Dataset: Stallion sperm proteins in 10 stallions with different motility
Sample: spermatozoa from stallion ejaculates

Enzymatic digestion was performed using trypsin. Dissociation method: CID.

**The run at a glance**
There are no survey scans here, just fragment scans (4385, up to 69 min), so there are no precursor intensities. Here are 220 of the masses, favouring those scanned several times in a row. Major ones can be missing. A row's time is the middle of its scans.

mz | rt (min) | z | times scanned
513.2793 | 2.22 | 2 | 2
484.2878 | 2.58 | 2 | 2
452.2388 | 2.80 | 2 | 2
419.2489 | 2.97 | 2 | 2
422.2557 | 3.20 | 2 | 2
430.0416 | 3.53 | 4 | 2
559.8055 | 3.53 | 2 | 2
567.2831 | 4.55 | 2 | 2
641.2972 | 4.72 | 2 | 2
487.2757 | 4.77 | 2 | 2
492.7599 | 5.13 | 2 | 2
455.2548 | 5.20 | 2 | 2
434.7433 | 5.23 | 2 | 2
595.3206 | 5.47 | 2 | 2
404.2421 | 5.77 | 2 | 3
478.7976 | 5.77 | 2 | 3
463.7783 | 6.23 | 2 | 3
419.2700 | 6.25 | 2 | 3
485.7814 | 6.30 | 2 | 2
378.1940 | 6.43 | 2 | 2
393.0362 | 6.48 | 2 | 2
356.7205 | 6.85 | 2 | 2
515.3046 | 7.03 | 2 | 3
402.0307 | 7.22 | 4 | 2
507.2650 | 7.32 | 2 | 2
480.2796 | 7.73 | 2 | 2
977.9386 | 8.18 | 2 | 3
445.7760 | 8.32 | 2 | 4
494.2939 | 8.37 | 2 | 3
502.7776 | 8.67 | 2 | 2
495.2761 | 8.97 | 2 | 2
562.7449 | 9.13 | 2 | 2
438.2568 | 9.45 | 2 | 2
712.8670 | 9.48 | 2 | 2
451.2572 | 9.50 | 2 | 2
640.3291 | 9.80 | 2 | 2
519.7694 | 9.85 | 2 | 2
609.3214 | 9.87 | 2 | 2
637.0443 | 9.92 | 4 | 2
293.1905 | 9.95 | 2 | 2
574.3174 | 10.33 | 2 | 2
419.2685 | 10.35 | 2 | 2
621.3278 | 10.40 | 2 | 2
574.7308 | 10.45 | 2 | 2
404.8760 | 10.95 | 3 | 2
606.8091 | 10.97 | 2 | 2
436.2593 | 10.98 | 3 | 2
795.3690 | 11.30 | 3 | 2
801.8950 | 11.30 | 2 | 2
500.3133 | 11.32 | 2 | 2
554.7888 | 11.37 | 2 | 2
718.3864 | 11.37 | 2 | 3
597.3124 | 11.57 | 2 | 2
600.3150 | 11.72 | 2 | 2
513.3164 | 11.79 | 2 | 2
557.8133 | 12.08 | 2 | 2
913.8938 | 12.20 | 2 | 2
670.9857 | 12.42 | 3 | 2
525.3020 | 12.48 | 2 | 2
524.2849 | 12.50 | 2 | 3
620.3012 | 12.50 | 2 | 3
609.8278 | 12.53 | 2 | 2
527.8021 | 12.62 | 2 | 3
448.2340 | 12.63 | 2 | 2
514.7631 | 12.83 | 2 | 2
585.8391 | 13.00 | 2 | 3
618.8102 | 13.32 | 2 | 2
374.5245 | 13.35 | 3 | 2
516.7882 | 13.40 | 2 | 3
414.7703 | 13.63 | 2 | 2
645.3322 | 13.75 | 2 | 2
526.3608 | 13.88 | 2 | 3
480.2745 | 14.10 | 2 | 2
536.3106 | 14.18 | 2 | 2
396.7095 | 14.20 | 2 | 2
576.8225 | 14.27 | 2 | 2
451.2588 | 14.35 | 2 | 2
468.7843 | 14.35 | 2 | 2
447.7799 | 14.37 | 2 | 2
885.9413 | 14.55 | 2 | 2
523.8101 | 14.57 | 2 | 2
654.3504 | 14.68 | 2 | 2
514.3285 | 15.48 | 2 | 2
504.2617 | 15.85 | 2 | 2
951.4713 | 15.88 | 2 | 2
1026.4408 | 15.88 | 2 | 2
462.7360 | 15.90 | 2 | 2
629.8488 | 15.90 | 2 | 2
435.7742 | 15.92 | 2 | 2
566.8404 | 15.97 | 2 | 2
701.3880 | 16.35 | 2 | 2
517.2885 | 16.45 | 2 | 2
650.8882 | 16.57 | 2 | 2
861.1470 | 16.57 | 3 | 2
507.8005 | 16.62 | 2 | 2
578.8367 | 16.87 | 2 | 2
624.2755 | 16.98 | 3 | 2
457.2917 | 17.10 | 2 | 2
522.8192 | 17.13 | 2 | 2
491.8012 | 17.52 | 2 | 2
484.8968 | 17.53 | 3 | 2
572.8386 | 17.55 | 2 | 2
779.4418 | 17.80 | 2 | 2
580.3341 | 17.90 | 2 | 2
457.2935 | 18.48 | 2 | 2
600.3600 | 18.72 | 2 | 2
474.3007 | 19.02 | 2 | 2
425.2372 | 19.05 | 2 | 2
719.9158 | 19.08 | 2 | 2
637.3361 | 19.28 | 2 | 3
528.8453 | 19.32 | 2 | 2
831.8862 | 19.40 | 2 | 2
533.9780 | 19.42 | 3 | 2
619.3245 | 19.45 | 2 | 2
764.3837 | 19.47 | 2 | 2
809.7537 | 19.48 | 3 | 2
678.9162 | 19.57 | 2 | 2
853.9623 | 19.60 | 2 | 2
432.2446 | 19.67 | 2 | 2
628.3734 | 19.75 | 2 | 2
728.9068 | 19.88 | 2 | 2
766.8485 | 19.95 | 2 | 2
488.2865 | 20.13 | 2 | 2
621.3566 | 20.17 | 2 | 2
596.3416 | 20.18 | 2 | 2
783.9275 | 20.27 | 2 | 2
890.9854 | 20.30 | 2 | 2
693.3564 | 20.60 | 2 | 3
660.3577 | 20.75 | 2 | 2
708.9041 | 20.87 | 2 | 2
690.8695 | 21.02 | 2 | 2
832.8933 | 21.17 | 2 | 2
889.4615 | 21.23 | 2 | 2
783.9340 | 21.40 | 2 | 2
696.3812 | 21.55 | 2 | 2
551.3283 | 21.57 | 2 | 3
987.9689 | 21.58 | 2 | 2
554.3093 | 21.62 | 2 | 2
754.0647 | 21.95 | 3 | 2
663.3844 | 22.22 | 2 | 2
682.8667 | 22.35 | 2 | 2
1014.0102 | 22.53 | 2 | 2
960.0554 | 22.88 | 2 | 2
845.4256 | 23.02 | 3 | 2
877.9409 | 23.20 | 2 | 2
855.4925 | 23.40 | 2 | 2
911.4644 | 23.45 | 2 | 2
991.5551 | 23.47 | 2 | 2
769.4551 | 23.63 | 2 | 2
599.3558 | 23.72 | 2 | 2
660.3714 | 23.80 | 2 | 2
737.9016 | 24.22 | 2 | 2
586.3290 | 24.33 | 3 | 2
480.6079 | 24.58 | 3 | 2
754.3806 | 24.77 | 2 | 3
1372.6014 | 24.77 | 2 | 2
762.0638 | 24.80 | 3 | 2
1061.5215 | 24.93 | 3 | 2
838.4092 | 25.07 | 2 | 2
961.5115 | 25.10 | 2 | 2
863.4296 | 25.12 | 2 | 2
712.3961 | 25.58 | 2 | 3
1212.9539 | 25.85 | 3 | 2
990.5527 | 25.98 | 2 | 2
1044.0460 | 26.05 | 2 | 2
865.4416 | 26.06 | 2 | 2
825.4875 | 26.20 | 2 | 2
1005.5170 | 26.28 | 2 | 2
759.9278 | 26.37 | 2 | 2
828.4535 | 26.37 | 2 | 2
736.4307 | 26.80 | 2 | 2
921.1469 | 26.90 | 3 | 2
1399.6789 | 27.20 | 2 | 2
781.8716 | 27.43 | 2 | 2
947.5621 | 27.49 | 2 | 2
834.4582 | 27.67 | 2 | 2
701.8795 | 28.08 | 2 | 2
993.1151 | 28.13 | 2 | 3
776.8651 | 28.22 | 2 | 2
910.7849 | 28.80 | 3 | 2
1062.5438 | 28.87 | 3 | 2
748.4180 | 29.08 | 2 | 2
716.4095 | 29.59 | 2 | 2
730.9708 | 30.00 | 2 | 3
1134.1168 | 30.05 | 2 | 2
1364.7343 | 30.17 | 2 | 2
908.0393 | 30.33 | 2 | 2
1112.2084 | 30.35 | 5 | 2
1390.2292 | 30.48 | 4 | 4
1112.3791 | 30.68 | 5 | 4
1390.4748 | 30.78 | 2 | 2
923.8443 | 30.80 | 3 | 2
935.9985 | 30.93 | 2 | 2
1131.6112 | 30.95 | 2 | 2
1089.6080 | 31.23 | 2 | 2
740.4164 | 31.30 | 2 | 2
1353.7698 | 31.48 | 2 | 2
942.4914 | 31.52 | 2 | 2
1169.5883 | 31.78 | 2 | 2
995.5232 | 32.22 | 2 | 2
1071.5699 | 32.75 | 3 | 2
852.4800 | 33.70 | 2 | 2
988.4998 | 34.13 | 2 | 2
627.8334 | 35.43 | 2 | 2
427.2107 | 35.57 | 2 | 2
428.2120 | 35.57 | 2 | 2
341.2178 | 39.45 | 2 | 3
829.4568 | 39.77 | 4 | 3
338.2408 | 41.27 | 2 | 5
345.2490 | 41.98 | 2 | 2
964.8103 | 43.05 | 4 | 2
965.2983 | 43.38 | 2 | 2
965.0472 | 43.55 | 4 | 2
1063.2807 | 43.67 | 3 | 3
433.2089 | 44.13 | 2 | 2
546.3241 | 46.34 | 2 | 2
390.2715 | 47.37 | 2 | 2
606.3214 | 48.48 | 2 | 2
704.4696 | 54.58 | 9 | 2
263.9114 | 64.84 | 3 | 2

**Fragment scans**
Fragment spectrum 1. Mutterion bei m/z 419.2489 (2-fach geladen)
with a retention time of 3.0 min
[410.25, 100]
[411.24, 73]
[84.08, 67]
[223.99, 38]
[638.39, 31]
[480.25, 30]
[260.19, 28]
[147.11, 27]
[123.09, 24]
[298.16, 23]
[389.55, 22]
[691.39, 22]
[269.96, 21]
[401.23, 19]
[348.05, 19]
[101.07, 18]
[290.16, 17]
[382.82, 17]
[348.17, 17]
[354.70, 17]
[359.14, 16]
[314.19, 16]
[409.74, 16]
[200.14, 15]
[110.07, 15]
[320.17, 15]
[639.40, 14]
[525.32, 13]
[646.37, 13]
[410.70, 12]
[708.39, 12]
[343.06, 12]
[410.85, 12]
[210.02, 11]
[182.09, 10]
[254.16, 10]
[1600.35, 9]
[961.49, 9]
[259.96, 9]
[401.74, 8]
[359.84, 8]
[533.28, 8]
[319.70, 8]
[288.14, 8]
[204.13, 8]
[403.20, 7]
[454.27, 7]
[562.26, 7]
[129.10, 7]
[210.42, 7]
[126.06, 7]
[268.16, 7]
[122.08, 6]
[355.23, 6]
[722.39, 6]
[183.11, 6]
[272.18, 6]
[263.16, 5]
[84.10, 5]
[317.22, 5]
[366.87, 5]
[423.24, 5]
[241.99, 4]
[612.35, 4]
Top candidate: QALAHGLK, probability 99%
Fragment assignments: 84.08 is immonium K-NH3, 101.07 is a1, 110.07 is immonium H, 129.10 is y1-H2O, 147.11 is y1, 182.09 is b2-H2O, 260.19 is y2, 263.16 is y5^2, 317.22 is y3, 319.70 is y6^2, 355.23 is y7^2, 410.25 is precursor-H2O^2, 454.27 is y4, 525.32 is y5, 638.39 is y6, 691.39 is b7

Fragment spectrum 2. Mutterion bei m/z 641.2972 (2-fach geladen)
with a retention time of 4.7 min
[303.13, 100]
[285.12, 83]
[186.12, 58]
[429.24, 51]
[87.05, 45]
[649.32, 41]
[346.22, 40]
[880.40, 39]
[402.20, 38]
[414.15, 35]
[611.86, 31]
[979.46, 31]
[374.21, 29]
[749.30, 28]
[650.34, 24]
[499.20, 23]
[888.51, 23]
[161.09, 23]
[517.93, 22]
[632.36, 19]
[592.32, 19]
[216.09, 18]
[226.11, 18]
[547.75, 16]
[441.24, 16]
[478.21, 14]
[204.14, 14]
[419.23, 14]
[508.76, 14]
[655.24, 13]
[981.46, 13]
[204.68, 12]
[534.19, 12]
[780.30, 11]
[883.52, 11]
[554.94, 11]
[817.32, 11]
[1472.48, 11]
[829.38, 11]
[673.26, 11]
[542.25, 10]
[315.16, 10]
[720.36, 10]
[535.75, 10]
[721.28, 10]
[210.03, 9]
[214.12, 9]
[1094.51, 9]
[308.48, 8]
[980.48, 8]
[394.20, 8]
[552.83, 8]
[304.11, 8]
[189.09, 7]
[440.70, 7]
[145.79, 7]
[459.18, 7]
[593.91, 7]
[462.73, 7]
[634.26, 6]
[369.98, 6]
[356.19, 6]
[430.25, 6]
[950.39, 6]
Top candidate: STNVC[Carbamidomethyl]AGYPQGK, probability 99%
Fragment assignments: 87.05 is immonium N, 161.09 is a2, 186.12 is y2-H2O, 189.09 is b2, 204.14 is y2, 285.12 is b3-H2O, 303.13 is b3, 315.16 is y3-NH3, 402.20 is b4, 429.24 is y4, 440.70 is y8^2, 649.32 is y6, 673.26 is b7-NH3, 720.36 is y7, 880.40 is y8, 950.39 is b9, 979.46 is y9

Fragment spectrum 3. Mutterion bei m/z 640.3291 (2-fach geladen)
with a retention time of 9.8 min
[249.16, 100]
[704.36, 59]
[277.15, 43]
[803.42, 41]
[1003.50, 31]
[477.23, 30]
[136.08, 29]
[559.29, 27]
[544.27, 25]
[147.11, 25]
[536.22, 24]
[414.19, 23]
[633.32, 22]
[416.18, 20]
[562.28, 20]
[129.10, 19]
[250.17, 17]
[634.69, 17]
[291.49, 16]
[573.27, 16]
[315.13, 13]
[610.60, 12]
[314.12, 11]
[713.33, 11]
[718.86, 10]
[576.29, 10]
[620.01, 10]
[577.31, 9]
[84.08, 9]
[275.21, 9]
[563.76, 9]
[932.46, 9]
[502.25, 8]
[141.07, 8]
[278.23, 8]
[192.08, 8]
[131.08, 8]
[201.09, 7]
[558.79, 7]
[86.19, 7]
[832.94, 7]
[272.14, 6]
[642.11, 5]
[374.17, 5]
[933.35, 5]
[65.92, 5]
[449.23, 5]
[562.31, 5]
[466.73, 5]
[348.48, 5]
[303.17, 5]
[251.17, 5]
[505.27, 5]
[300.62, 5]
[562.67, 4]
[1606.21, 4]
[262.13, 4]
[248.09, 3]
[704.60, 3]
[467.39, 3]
Top candidate: YLAEVAAGDDKK, probability 99%
Fragment assignments: 84.08 is immonium K-NH3, 136.08 is immonium Y, 147.11 is y1, 201.09 is internal AE, 249.16 is a2, 275.21 is y2, 277.15 is b2, 416.18 is internal GDDK, 466.73 is y9^2, 477.23 is b4, 502.25 is y10^2, 505.27 is y4, 544.27 is y5-H2O, 558.79 is y11^2, 562.28 is y5, 576.29 is b5, 633.32 is y6, 704.36 is y7, 803.42 is y8, 932.46 is y9, 1003.50 is y10

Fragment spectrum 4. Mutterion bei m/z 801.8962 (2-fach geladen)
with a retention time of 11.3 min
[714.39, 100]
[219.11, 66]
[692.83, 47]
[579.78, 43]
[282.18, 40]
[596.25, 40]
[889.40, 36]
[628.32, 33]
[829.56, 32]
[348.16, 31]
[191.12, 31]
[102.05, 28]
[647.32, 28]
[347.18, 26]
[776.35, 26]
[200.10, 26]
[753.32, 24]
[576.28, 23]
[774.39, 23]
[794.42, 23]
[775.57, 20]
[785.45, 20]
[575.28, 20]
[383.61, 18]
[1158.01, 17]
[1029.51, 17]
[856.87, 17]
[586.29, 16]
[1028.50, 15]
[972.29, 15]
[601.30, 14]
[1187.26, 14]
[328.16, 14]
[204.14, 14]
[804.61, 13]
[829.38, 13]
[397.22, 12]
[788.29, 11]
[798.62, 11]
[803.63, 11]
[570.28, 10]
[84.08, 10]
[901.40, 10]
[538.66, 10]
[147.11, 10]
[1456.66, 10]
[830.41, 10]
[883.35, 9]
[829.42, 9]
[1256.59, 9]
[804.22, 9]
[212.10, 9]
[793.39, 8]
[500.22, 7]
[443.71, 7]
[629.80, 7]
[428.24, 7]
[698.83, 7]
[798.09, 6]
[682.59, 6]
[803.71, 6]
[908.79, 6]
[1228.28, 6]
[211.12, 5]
Top candidate: AFEVQAQDPNRAEK, probability 99%
Fragment assignments: 84.08 is immonium K-NH3, 102.05 is immonium E, 147.11 is y1, 191.12 is a2, 219.11 is b2, 328.16 is internal QAQ, 348.16 is b3, 570.28 is y10-NH3^2, 575.28 is b5, 628.32 is y11^2, 692.83 is y12^2, 714.39 is y6, 774.39 is b7, 793.39 is precursor-NH3^2, 829.42 is y7, 889.40 is b8, 1028.50 is y9, 1029.51 is y9 isotope, 1256.59 is b11, 1456.66 is b13

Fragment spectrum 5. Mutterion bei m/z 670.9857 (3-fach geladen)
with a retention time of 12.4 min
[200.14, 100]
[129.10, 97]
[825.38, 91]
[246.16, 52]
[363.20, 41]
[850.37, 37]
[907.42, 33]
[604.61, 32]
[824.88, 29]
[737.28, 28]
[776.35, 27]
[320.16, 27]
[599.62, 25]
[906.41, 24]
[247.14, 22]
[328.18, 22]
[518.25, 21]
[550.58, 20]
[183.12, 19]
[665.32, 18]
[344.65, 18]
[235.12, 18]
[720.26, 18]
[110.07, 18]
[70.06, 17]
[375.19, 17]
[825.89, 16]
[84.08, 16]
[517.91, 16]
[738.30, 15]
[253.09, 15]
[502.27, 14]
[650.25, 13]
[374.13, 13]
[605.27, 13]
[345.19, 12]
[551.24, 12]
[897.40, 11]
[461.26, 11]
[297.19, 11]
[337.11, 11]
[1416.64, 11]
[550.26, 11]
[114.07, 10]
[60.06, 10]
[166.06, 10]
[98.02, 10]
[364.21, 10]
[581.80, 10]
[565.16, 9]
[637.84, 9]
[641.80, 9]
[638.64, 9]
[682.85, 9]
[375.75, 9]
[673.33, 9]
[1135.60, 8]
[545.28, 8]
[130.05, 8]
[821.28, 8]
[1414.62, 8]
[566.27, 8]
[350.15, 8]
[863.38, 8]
Top candidate: AKYPHDVVNHLSC[Carbamidomethyl]DEAR, probability 99%
Fragment assignments: 70.06 is immonium P, 110.07 is immonium H, 200.14 is b2, 246.16 is y2, 345.19 is b3-H2O, 350.15 is internal PHD, 363.20 is b3, 375.19 is y3, 551.24 is y9^2, 604.61 is y15^3, 637.84 is b11^2, 641.80 is y11-NH3^2, 650.25 is y5, 665.32 is precursor-NH3^3, 720.26 is y6-NH3, 737.28 is y6, 776.35 is y13^2, 824.88 is y14^2, 850.37 is y7, 897.40 is y15-H2O^2, 906.41 is y15^2, 1414.62 is y12

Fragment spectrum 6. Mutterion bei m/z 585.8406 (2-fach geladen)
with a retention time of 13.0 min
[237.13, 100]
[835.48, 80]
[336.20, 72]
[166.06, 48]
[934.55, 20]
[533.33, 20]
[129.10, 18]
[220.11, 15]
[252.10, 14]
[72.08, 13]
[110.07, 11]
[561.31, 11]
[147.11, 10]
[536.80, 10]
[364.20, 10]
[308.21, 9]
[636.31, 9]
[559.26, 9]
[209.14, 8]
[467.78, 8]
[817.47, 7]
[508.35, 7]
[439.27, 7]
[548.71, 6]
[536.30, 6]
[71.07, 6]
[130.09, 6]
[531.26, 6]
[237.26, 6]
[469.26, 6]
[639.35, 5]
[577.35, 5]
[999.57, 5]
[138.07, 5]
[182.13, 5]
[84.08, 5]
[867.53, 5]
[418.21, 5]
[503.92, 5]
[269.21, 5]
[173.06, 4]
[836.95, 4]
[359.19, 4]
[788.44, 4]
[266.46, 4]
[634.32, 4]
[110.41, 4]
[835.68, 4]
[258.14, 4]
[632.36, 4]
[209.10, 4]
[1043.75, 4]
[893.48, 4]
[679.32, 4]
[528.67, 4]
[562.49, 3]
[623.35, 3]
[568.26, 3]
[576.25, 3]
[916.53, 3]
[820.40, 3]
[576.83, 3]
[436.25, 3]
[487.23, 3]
Top candidate: VHVPVIGGHAGK, probability 99%
Fragment assignments: 72.08 is immonium V, 84.08 is immonium K-NH3, 110.07 is immonium H, 130.09 is y1-NH3, 147.11 is y1, 209.10 is internal HA, 209.14 is a2, 237.13 is b2, 258.14 is y3-NH3, 308.21 is a3, 336.20 is b3, 467.78 is y10^2, 469.26 is y5, 536.30 is y11^2, 561.31 is internal PVIGGH, 576.83 is precursor-H2O^2, 639.35 is y7, 835.48 is y9, 934.55 is y10

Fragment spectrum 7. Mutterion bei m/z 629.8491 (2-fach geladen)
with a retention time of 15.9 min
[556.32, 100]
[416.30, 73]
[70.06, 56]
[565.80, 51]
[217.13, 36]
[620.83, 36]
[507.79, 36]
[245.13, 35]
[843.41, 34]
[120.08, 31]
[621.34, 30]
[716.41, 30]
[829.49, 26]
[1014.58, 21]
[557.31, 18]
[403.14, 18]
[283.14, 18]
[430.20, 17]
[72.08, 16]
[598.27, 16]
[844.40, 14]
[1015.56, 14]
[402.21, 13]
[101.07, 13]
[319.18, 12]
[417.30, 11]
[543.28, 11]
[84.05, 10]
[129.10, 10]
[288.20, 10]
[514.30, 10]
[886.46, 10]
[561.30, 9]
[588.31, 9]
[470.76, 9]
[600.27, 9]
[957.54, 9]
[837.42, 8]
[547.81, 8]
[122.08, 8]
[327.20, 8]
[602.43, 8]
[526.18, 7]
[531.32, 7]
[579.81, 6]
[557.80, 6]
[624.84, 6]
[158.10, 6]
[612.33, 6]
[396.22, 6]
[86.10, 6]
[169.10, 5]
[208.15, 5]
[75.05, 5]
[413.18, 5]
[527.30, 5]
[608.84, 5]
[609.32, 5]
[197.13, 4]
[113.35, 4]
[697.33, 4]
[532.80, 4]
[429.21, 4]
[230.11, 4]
Top candidate: FPGQLNADLRK, probability 99%
Fragment assignments: 70.06 is immonium P, 84.05 is immonium Q-NH3, 86.10 is immonium L/I, 120.08 is immonium F, 129.10 is y1-H2O, 217.13 is a2, 245.13 is b2, 283.14 is internal PGQ, 402.21 is a4, 413.18 is b4-NH3, 416.30 is y3, 430.20 is b4, 470.76 is y8-NH3^2, 507.79 is y9^2, 514.30 is y4-NH3, 531.32 is y4, 543.28 is b5, 547.81 is y10-NH3^2, 556.32 is y10^2, 620.83 is precursor-H2O^2, 621.34 is precursor-NH3^2, 716.41 is y6, 829.49 is y7, 843.41 is b8, 957.54 is y8, 1014.58 is y9

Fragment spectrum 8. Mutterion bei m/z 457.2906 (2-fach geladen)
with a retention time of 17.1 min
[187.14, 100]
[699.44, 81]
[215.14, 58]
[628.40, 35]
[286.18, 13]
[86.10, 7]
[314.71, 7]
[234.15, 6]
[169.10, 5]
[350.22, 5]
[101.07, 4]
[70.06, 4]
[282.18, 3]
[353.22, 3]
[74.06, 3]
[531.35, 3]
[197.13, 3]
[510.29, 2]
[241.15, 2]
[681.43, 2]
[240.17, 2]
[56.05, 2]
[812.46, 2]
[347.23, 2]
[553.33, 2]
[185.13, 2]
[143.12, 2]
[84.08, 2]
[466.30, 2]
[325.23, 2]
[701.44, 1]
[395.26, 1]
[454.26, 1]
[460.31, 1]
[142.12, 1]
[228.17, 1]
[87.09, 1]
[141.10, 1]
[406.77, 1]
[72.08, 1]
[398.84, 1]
Top candidate: TIAPALISK, probability 99%
Fragment assignments: 70.06 is immonium P, 74.06 is a1, 84.08 is immonium K-NH3, 86.10 is immonium L/I, 141.10 is internal AP-CO, 169.10 is internal AP, 185.13 is internal IA, 187.14 is a2, 197.13 is b2-H2O, 215.14 is b2, 234.15 is y2, 282.18 is internal IAP, 286.18 is b3, 314.71 is y6^2, 347.23 is y3, 350.22 is y7^2, 353.22 is internal IAPA, 395.26 is internal PALI, 406.77 is y8^2, 454.26 is b5, 460.31 is y4, 531.35 is y5, 628.40 is y6, 681.43 is y7-H2O, 699.44 is y7

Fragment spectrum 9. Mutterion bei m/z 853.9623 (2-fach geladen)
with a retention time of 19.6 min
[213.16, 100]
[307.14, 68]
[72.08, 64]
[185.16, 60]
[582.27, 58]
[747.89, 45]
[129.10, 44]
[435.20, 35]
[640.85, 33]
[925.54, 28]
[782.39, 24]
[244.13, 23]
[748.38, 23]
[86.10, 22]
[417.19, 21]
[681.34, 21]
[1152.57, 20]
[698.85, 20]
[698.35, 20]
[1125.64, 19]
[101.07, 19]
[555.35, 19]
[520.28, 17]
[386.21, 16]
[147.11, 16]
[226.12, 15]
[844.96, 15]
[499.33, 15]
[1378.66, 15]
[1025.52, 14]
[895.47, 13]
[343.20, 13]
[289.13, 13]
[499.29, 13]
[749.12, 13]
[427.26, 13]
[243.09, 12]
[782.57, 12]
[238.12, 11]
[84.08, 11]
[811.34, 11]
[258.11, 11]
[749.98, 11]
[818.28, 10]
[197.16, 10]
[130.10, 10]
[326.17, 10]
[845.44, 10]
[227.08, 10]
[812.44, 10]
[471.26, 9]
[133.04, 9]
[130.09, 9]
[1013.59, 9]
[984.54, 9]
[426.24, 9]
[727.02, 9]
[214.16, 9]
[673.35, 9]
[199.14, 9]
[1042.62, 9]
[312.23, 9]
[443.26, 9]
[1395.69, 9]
Top candidate: LVVDKQEITVFQC[Carbamidomethyl]K, probability 99%
Fragment assignments: 72.08 is immonium V, 84.08 is immonium K-NH3, 86.10 is immonium L/I, 101.07 is immonium Q, 129.10 is y1-H2O, 130.09 is y1-NH3, 133.04 is immonium C(cam), 147.11 is y1, 185.16 is a2, 199.14 is internal VV, 213.16 is b2, 244.13 is internal DK, 258.11 is internal QE, 289.13 is y2-H2O, 307.14 is y2, 312.23 is b3, 343.20 is internal VDK, 427.26 is b4, 435.20 is y3, 471.26 is internal VDKQ, 499.29 is internal KQEI, 555.35 is b5, 582.27 is y4, 640.85 is y10^2, 681.34 is y5, 698.35 is y11^2, 698.85 is y11^2 isotope, 747.89 is y12^2, 782.39 is y6, 812.44 is b7, 844.96 is precursor-H2O^2, 845.44 is precursor-NH3^2, 895.47 is y7, 925.54 is b8, 1125.64 is b10, 1152.57 is y9, 1378.66 is y11-NH3, 1395.69 is y11

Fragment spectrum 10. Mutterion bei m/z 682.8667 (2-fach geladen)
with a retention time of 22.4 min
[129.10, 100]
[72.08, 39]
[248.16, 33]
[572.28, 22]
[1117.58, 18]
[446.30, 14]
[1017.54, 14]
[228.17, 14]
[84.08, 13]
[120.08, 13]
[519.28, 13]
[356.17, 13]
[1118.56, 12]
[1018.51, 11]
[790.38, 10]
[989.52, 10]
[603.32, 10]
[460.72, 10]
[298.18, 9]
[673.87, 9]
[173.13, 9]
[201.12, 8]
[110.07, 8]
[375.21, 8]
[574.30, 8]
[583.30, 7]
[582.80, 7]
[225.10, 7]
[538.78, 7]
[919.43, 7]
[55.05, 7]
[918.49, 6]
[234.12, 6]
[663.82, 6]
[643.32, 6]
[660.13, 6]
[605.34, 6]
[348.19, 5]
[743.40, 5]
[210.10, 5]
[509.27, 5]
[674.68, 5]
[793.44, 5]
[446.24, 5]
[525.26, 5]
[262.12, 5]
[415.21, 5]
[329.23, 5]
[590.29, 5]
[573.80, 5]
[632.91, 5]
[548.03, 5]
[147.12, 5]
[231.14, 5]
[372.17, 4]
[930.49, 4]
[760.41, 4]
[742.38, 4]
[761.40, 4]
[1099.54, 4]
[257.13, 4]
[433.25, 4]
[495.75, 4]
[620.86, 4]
Top candidate: KVDHYLTPYTK, probability 50%
Fragment assignments: 72.08 is immonium V, 84.08 is immonium K-NH3, 110.07 is immonium H, 129.10 is y1-H2O, 228.17 is b2, 231.14 is y2-NH3, 248.16 is y2, 643.32 is b5, 673.87 is precursor-H2O^2, 1099.54 is b9-H2O, 1117.58 is b9

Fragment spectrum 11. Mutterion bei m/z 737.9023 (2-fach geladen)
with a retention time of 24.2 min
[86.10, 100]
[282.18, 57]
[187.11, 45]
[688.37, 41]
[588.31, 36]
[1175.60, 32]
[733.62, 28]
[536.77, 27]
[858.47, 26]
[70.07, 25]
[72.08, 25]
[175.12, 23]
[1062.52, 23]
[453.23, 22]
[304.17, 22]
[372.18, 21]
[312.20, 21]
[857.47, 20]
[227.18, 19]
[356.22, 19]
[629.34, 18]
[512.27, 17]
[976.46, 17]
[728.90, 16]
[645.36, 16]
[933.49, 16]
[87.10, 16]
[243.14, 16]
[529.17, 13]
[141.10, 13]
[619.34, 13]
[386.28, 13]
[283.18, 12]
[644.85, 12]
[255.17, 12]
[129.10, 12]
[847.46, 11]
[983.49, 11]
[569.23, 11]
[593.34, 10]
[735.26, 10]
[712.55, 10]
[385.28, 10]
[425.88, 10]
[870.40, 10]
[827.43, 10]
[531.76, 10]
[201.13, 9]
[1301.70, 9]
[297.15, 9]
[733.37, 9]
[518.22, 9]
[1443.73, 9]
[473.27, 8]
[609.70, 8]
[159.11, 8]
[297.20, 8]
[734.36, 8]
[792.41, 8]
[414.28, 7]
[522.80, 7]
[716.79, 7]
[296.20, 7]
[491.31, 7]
Top candidate: VSILESLDKWER, probability 99%
Fragment assignments: 72.08 is immonium V, 86.10 is immonium L/I, 159.11 is a2, 175.12 is y1, 187.11 is b2, 201.13 is internal SI, 227.18 is internal IL, 243.14 is internal LE, 282.18 is b3-H2O, 304.17 is y2, 356.22 is internal ILE, 531.76 is y8^2, 588.31 is y9^2, 629.34 is b6, 644.85 is y10^2, 688.37 is y11^2, 728.90 is precursor-H2O^2, 733.37 is y5, 857.47 is b8, 933.49 is y7, 1062.52 is y8, 1175.60 is y9

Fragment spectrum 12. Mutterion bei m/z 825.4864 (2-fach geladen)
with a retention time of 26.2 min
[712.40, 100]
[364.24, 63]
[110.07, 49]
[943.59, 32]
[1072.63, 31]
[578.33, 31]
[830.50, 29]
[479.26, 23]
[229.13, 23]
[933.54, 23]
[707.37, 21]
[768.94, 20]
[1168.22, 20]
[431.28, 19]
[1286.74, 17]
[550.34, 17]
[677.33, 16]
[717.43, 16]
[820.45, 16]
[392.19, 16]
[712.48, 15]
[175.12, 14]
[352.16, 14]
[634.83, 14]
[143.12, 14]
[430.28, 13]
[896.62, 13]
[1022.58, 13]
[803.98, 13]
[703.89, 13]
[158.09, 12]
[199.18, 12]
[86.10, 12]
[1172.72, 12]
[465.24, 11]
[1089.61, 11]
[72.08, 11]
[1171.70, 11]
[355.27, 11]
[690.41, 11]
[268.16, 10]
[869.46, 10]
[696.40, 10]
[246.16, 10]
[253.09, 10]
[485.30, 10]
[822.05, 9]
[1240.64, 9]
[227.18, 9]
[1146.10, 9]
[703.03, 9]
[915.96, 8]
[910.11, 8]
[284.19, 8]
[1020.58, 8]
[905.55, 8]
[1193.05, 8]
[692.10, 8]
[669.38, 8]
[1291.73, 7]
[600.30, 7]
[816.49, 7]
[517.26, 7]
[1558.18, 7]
Top candidate: ILHDVELLSSLALAR, probability 99%
Fragment assignments: 72.08 is immonium V, 86.10 is immonium L/I, 110.07 is immonium H, 158.09 is y1-NH3, 175.12 is y1, 199.18 is a2, 227.18 is b2, 229.13 is y2-NH3, 246.16 is y2, 253.09 is internal HD, 352.16 is internal HDV, 364.24 is b3, 430.28 is y4, 479.26 is b4, 578.33 is b5, 703.89 is y13-NH3^2, 707.37 is b6, 712.40 is y13^2, 717.43 is y7, 768.94 is y14^2, 816.49 is precursor-H2O^2, 820.45 is b7, 830.50 is y8, 905.55 is a8, 933.54 is b8, 943.59 is y9, 1020.58 is b9, 1072.63 is y10, 1089.61 is b10-H2O, 1171.70 is y11, 1286.74 is y12, 1291.73 is b12

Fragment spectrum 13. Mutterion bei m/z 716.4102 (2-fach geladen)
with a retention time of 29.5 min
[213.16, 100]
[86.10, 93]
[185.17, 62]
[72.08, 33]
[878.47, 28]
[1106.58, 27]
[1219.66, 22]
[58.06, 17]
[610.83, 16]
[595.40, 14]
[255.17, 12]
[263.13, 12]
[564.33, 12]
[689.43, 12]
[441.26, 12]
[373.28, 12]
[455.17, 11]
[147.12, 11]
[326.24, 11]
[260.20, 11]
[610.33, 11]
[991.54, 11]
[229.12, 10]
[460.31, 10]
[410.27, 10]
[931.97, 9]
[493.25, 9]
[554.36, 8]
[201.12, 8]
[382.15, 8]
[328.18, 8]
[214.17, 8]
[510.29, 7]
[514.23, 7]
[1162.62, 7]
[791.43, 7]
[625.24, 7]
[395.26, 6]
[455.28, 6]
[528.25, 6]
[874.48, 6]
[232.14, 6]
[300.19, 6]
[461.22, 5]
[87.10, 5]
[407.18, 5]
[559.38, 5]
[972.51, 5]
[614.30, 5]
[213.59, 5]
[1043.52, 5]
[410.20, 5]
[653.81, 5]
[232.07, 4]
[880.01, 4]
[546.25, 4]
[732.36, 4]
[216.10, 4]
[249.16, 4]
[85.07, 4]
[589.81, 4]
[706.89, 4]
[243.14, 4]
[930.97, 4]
Top candidate: LVLDLSCEVSLLK, probability 99%
Fragment assignments: 72.08 is immonium V, 86.10 is immonium L/I, 147.12 is y1, 185.17 is a2, 201.12 is internal LS, 213.16 is b2, 229.12 is internal LD, 260.20 is y2, 326.24 is b3, 373.28 is y3, 441.26 is b4, 460.31 is y4, 554.36 is b5, 559.38 is y5, 610.33 is y11^2, 791.43 is y7, 878.47 is y8, 972.51 is b9, 991.54 is y9, 1106.58 is y10, 1219.66 is y11

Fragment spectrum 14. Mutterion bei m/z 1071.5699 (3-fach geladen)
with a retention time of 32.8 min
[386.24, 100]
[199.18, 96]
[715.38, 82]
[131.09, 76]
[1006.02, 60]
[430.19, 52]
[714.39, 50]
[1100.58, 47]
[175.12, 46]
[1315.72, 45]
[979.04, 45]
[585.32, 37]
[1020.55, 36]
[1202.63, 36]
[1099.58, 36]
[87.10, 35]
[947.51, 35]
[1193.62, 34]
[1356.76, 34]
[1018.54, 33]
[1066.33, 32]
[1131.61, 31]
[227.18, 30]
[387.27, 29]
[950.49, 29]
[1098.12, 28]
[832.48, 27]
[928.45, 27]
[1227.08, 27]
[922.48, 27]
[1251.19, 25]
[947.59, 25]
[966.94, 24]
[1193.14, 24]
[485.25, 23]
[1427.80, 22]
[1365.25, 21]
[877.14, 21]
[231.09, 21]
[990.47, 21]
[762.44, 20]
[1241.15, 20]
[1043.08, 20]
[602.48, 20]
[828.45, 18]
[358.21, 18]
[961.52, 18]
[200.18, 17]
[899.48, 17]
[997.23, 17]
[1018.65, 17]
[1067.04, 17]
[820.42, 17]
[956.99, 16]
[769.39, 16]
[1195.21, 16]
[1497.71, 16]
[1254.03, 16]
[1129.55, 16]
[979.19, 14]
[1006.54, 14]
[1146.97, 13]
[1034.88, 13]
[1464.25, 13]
Top candidate: LIEEVMIGEDKLIHFSGVALGEAC[Carbamidomethyl]TIVLR, probability 90%
Fragment assignments: 175.12 is y1, 199.18 is a2, 387.27 is y3, 430.19 is internal GEDK, 485.25 is b4, 714.39 is y14-H2O^2, 715.38 is b6, 828.45 is b7, 832.48 is y7, 947.51 is b17-H2O^2, 961.52 is y8, 1006.02 is b18^2, 1018.54 is y9, 1129.55 is b10, 1131.61 is y10, 1193.14 is y22^2, 1241.15 is y23-NH3^2, 1427.80 is y14-H2O

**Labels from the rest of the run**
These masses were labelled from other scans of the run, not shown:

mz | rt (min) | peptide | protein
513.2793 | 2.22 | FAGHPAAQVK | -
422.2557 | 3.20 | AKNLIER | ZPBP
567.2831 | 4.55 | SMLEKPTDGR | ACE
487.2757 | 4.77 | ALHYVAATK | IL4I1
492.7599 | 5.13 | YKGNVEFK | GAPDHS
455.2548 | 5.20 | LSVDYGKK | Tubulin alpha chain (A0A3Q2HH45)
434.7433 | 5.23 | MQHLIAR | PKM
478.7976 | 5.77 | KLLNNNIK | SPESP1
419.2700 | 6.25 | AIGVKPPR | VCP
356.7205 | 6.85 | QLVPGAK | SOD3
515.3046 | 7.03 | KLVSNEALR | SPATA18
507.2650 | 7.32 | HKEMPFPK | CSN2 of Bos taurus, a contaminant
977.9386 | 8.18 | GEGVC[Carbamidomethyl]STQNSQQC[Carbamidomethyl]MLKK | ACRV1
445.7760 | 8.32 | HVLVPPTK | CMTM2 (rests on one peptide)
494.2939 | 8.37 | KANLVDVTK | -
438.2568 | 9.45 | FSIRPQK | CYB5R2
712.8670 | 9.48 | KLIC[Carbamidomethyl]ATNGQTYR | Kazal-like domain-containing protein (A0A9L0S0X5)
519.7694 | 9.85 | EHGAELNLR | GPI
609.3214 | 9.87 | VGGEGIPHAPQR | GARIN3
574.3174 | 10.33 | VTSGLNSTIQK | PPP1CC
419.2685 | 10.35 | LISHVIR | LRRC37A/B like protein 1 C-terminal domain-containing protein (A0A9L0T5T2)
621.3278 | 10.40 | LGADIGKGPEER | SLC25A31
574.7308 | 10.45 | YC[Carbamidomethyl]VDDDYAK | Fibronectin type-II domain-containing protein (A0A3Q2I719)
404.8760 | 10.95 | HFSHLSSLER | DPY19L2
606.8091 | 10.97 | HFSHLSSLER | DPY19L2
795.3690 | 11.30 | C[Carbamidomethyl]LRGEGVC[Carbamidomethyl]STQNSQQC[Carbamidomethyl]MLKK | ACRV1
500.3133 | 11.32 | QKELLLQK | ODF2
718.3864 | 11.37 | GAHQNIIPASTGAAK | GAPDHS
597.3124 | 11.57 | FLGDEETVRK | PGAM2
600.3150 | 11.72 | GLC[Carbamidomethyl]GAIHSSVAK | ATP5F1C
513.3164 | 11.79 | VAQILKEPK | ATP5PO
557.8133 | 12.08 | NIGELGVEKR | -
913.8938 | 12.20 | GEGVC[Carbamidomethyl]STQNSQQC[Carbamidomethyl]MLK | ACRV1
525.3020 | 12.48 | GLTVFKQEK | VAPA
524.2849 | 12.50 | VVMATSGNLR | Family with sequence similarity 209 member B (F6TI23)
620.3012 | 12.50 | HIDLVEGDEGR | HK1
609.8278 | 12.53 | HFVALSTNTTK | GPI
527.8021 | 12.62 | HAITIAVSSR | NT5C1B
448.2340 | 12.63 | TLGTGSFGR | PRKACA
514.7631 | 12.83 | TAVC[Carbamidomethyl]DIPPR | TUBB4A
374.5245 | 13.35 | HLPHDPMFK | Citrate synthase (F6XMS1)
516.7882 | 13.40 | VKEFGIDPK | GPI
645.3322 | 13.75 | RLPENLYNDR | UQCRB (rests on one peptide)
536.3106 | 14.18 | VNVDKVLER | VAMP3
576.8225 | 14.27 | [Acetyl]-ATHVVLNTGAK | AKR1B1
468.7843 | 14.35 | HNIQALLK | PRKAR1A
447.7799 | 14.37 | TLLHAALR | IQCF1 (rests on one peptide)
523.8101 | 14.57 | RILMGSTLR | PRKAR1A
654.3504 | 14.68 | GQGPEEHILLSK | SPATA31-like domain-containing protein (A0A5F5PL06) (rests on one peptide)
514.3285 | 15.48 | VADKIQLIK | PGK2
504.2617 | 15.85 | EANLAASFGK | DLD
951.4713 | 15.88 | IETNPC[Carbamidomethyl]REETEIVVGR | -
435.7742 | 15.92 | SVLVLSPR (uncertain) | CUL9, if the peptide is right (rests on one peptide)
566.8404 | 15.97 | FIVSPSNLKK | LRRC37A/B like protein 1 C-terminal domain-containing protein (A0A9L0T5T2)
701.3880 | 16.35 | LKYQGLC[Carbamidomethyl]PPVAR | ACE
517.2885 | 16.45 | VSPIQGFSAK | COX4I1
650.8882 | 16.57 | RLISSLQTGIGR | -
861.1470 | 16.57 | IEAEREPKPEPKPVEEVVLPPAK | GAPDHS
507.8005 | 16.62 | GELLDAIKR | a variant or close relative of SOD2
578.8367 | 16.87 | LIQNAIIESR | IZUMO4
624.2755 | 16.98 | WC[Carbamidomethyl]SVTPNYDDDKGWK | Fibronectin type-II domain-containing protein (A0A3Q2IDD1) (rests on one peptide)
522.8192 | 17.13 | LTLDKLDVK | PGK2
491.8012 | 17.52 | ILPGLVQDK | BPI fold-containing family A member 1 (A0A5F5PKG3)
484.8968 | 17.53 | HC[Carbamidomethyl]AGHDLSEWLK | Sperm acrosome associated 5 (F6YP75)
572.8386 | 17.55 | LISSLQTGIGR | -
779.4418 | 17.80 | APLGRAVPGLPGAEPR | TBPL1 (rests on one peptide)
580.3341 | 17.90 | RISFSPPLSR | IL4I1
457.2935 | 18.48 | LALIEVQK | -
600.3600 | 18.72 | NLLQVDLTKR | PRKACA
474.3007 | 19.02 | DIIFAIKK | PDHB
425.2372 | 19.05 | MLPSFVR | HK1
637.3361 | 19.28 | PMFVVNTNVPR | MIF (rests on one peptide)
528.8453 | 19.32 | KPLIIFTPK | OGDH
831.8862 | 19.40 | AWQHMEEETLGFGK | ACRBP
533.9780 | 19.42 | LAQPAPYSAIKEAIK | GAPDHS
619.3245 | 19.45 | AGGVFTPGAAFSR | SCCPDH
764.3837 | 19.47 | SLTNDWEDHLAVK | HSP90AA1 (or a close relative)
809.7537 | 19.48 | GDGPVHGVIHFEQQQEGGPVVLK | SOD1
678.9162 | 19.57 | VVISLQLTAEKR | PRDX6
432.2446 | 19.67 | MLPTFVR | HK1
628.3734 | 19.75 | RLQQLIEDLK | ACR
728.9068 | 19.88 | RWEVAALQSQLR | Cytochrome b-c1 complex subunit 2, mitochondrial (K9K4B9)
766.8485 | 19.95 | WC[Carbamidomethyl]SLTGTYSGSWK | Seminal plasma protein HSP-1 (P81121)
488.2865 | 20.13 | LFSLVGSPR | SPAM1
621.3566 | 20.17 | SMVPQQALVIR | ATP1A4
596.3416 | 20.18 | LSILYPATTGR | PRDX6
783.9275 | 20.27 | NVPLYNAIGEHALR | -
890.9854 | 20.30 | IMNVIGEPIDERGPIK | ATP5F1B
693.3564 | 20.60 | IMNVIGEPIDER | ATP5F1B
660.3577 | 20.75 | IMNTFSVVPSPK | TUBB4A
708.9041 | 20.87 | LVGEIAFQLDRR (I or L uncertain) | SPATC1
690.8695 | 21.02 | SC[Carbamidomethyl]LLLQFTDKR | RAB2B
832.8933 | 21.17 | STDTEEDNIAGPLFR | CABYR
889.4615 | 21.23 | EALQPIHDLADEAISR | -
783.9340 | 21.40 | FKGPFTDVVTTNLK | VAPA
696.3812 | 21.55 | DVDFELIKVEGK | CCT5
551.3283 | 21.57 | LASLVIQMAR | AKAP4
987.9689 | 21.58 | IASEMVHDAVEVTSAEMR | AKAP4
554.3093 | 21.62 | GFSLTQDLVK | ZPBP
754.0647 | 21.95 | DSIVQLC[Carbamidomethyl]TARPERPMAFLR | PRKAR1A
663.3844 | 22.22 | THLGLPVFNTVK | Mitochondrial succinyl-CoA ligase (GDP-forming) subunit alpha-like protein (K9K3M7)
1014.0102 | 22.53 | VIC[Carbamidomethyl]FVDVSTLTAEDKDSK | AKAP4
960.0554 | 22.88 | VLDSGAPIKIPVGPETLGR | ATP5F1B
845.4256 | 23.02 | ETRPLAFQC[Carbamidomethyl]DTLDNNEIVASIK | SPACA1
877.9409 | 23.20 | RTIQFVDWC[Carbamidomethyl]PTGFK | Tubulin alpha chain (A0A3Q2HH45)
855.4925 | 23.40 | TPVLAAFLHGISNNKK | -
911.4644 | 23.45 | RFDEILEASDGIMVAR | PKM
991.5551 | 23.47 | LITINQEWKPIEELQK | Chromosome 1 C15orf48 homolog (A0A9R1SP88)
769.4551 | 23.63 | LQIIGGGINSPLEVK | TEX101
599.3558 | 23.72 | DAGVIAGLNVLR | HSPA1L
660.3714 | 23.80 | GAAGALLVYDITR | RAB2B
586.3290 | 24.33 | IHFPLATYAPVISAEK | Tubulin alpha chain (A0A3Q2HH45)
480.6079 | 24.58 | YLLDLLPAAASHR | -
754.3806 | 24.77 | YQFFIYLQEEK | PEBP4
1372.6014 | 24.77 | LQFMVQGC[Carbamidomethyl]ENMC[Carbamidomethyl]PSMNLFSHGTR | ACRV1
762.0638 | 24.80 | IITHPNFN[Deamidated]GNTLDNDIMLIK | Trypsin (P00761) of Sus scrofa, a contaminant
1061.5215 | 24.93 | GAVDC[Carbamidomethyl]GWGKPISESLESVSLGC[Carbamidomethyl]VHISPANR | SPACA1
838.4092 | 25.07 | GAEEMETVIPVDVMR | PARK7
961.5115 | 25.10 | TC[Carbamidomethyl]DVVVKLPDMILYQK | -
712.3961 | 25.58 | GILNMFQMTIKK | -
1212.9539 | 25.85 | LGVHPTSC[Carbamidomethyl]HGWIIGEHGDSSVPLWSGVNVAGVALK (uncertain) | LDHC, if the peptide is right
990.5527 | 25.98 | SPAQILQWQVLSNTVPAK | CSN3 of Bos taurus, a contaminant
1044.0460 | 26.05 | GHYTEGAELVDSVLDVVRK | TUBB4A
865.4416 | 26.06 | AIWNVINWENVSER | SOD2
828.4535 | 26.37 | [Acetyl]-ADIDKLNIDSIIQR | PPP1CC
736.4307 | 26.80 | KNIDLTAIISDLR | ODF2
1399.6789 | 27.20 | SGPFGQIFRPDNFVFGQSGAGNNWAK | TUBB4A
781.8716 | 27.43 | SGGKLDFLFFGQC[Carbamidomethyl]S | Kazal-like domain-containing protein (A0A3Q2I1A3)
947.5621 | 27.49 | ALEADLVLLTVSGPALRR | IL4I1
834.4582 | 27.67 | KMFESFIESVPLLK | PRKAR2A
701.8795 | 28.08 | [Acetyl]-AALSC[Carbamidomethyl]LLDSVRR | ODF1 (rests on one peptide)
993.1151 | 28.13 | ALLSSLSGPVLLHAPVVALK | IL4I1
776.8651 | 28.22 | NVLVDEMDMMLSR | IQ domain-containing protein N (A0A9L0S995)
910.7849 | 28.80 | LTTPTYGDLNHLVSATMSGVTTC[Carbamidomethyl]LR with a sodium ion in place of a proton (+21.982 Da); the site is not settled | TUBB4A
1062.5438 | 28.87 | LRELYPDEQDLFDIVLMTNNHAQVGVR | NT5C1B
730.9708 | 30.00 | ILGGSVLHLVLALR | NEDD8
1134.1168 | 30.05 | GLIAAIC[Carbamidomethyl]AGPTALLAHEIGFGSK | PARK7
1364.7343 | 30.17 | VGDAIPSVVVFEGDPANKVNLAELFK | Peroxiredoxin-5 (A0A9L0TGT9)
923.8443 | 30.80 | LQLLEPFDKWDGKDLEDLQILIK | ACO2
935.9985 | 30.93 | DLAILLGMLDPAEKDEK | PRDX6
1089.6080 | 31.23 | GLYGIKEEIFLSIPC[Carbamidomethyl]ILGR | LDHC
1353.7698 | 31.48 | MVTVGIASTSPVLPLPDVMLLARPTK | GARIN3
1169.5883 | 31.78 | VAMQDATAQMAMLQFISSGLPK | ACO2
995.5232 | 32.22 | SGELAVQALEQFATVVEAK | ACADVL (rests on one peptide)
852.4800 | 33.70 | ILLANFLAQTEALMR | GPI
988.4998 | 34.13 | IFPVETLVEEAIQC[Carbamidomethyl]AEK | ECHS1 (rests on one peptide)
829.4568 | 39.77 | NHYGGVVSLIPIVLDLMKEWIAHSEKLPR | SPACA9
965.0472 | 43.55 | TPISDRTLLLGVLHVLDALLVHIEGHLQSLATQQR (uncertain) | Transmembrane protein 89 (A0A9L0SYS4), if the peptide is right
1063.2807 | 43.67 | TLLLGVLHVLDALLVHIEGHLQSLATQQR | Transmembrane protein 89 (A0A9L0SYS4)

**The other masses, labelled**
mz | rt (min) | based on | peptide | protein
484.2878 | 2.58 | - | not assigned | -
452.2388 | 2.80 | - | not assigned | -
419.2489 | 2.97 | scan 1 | QALAHGLK | ACO2
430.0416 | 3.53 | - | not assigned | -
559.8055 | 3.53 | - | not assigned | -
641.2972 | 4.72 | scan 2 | STNVC[Carbamidomethyl]AGYPQGK | ACR
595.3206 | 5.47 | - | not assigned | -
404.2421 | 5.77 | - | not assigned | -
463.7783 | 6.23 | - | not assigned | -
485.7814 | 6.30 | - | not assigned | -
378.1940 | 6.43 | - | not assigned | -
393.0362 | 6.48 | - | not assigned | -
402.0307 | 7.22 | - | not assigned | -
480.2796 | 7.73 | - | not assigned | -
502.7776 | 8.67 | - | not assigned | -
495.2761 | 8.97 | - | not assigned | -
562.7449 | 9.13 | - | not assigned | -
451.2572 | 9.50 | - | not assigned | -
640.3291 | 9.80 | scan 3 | YLAEVAAGDDKK | YWHAZ
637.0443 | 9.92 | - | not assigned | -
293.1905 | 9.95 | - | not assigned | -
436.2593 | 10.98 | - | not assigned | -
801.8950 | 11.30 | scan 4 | AFEVQAQDPNRAEK | SLC2A3
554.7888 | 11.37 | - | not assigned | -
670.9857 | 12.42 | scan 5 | AKYPHDVVNHLSC[Carbamidomethyl]DEAR | SPACA9
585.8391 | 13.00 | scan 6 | VHVPVIGGHAGK | MDH2
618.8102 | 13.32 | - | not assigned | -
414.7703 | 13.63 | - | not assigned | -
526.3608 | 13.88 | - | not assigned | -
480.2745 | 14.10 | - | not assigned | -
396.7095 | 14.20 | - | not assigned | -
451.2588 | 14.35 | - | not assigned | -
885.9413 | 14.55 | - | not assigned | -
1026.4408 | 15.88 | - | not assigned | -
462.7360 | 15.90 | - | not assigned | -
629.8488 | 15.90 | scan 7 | FPGQLNADLRK | TUBB4A
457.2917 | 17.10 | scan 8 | TIAPALISK | ENO1
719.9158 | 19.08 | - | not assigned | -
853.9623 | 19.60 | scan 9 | LVVDKQEITVFQC[Carbamidomethyl]K | GAPDHS
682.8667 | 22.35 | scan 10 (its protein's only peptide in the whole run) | KVDHYLTPYTK (uncertain) | RNA-directed DNA polymerase (A0A3Q2HUS6), if the peptide is right (rests on one peptide)
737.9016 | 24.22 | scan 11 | VSILESLDKWER | PRKAR1A
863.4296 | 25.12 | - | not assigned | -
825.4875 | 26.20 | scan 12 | ILHDVELLSSLALAR | MAN2C1
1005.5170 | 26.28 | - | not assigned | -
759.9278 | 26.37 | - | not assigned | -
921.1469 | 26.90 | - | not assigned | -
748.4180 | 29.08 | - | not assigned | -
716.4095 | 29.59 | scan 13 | LVLDLSCEVSLLK | ZPBP
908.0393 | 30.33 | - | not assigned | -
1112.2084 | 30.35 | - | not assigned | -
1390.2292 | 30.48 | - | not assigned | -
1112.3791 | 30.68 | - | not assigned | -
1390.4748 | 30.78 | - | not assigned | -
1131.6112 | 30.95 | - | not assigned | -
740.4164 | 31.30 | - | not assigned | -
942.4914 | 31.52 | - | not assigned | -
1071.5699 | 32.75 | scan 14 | LIEEVMIGEDKLIHFSGVALGEAC[Carbamidomethyl]TIVLR | CCT2
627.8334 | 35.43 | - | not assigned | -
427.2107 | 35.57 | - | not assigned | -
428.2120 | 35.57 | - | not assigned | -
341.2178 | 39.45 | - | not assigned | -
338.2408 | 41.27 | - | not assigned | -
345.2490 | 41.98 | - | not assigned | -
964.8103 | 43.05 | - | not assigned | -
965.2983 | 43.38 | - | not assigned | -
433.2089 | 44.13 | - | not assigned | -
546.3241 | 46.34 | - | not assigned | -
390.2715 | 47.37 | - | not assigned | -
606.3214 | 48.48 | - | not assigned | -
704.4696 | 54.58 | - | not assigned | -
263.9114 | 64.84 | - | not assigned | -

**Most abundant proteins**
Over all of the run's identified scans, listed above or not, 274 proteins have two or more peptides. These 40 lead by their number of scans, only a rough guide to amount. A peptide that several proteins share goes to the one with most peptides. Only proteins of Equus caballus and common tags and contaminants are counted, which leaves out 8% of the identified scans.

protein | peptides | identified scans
Tubulin beta chain (TUBB4A, A0A3Q2H3R5) | 32 | 53
Tubulin alpha chain (LOC100072403, A0A3Q2HH45) | 32 | 46
hexokinase (HK1, A0A5F5PLX4) | 32 | 35
ATP synthase subunit alpha (ATP5F1A, F6XUJ2) | 29 | 34
A-kinase anchoring protein 4 (AKAP4, F6Y5Z4) | 26 | 31
IQ domain-containing protein N (A0A9L0S995) | 29 | 30
ATP synthase subunit beta (ATP5F1B, F6U187) | 21 | 30
Glyceraldehyde-3-phosphate dehydrogenase (GAPDHS, A0A3Q2LU41) | 19 | 30
phosphopyruvate hydratase (ENO1, A0A3Q2IEM4) | 23 | 29
Outer dense fiber protein 2 (ODF2, A0A3Q2H439) | 26 | 28
5'-nucleotidase, cytosolic IB (NT5C1B, F7AJ59) | 20 | 27
T-complex protein 1 subunit beta (CCT2, A0A3Q2GXR2) | 22 | 26
Glucose-6-phosphate isomerase (GPI, A0A9L0SXU9) | 18 | 25
Heat shock protein HSP 90-alpha (HSP90AA1, Q9GKX7) | 21 | 24
L-amino-acid oxidase (IL4I1, A0A5F5PJ15) | 20 | 24
Pyruvate kinase (PKM, A0A5F5PZ03) | 20 | 24
Acrosin (ACR, F6ZRT9) | 18 | 24
LRRC37A/B like protein 1 C-terminal domain-containing protein (LOC100063851, A0A9L0T5T2) | 16 | 24
T-complex protein 1 subunit epsilon (CCT5, F6UH83) | 19 | 23
Malate dehydrogenase (MDH2, F6TYW4) | 19 | 23
Zona pellucida binding protein (ZPBP, A0A3Q2GWC0) | 17 | 23
Phosphoglycerate kinase 2 (PGK2, Q8MIF7) | 18 | 22
60 kDa heat shock protein, mitochondrial (HSPD1, A0A9L0S8L8) | 18 | 21
Angiotensin-converting enzyme (ACE, F6ZSR4) | 16 | 21
cAMP-dependent protein kinase type I-alpha regulatory subunit (PRKAR1A, A0A9L0TGY4) | 15 | 21
T-complex protein 1 subunit gamma (CCT3, F6V3D5) | 20 | 20
Heat shock 70 kDa protein 1-like (HSPA1L, F7D7T6) | 17 | 20
Transitional endoplasmic reticulum ATPase (VCP, A0A3Q2HWP9) | 19 | 19
Saccharopine dehydrogenase-like oxidoreductase (SCCPDH, F6VHF2) | 16 | 19
Isoaspartyl peptidase/L-asparaginase (ASRGL1, F6R089) | 15 | 19
Phosphoglycerate mutase (PGAM2, A0A9L0SBP2) | 15 | 19
Aconitate hydratase, mitochondrial (ACO2, A0A9L0RDF4) | 18 | 18
T-complex protein 1 subunit alpha (TCP1, A0A3Q2HLJ5) | 17 | 18
Acrosin-binding protein (ACRBP, A0A9L0R2I4) | 15 | 18
glycerol kinase (GK2, F6UEE0) | 14 | 17
Golgi associated RAB2B interactor family member 3 (GARIN3, A0A9L0SY79) | 13 | 17
cAMP-dependent protein kinase catalytic subunit alpha (PRKACA, A0A9L0T2N3) | 13 | 17
T-complex protein 1 subunit theta (K9K236) | 16 | 16
ADP/ATP translocase (SLC25A31, F7DPW3) | 15 | 16
Triosephosphate isomerase (TPI1, F6TZS9) | 14 | 16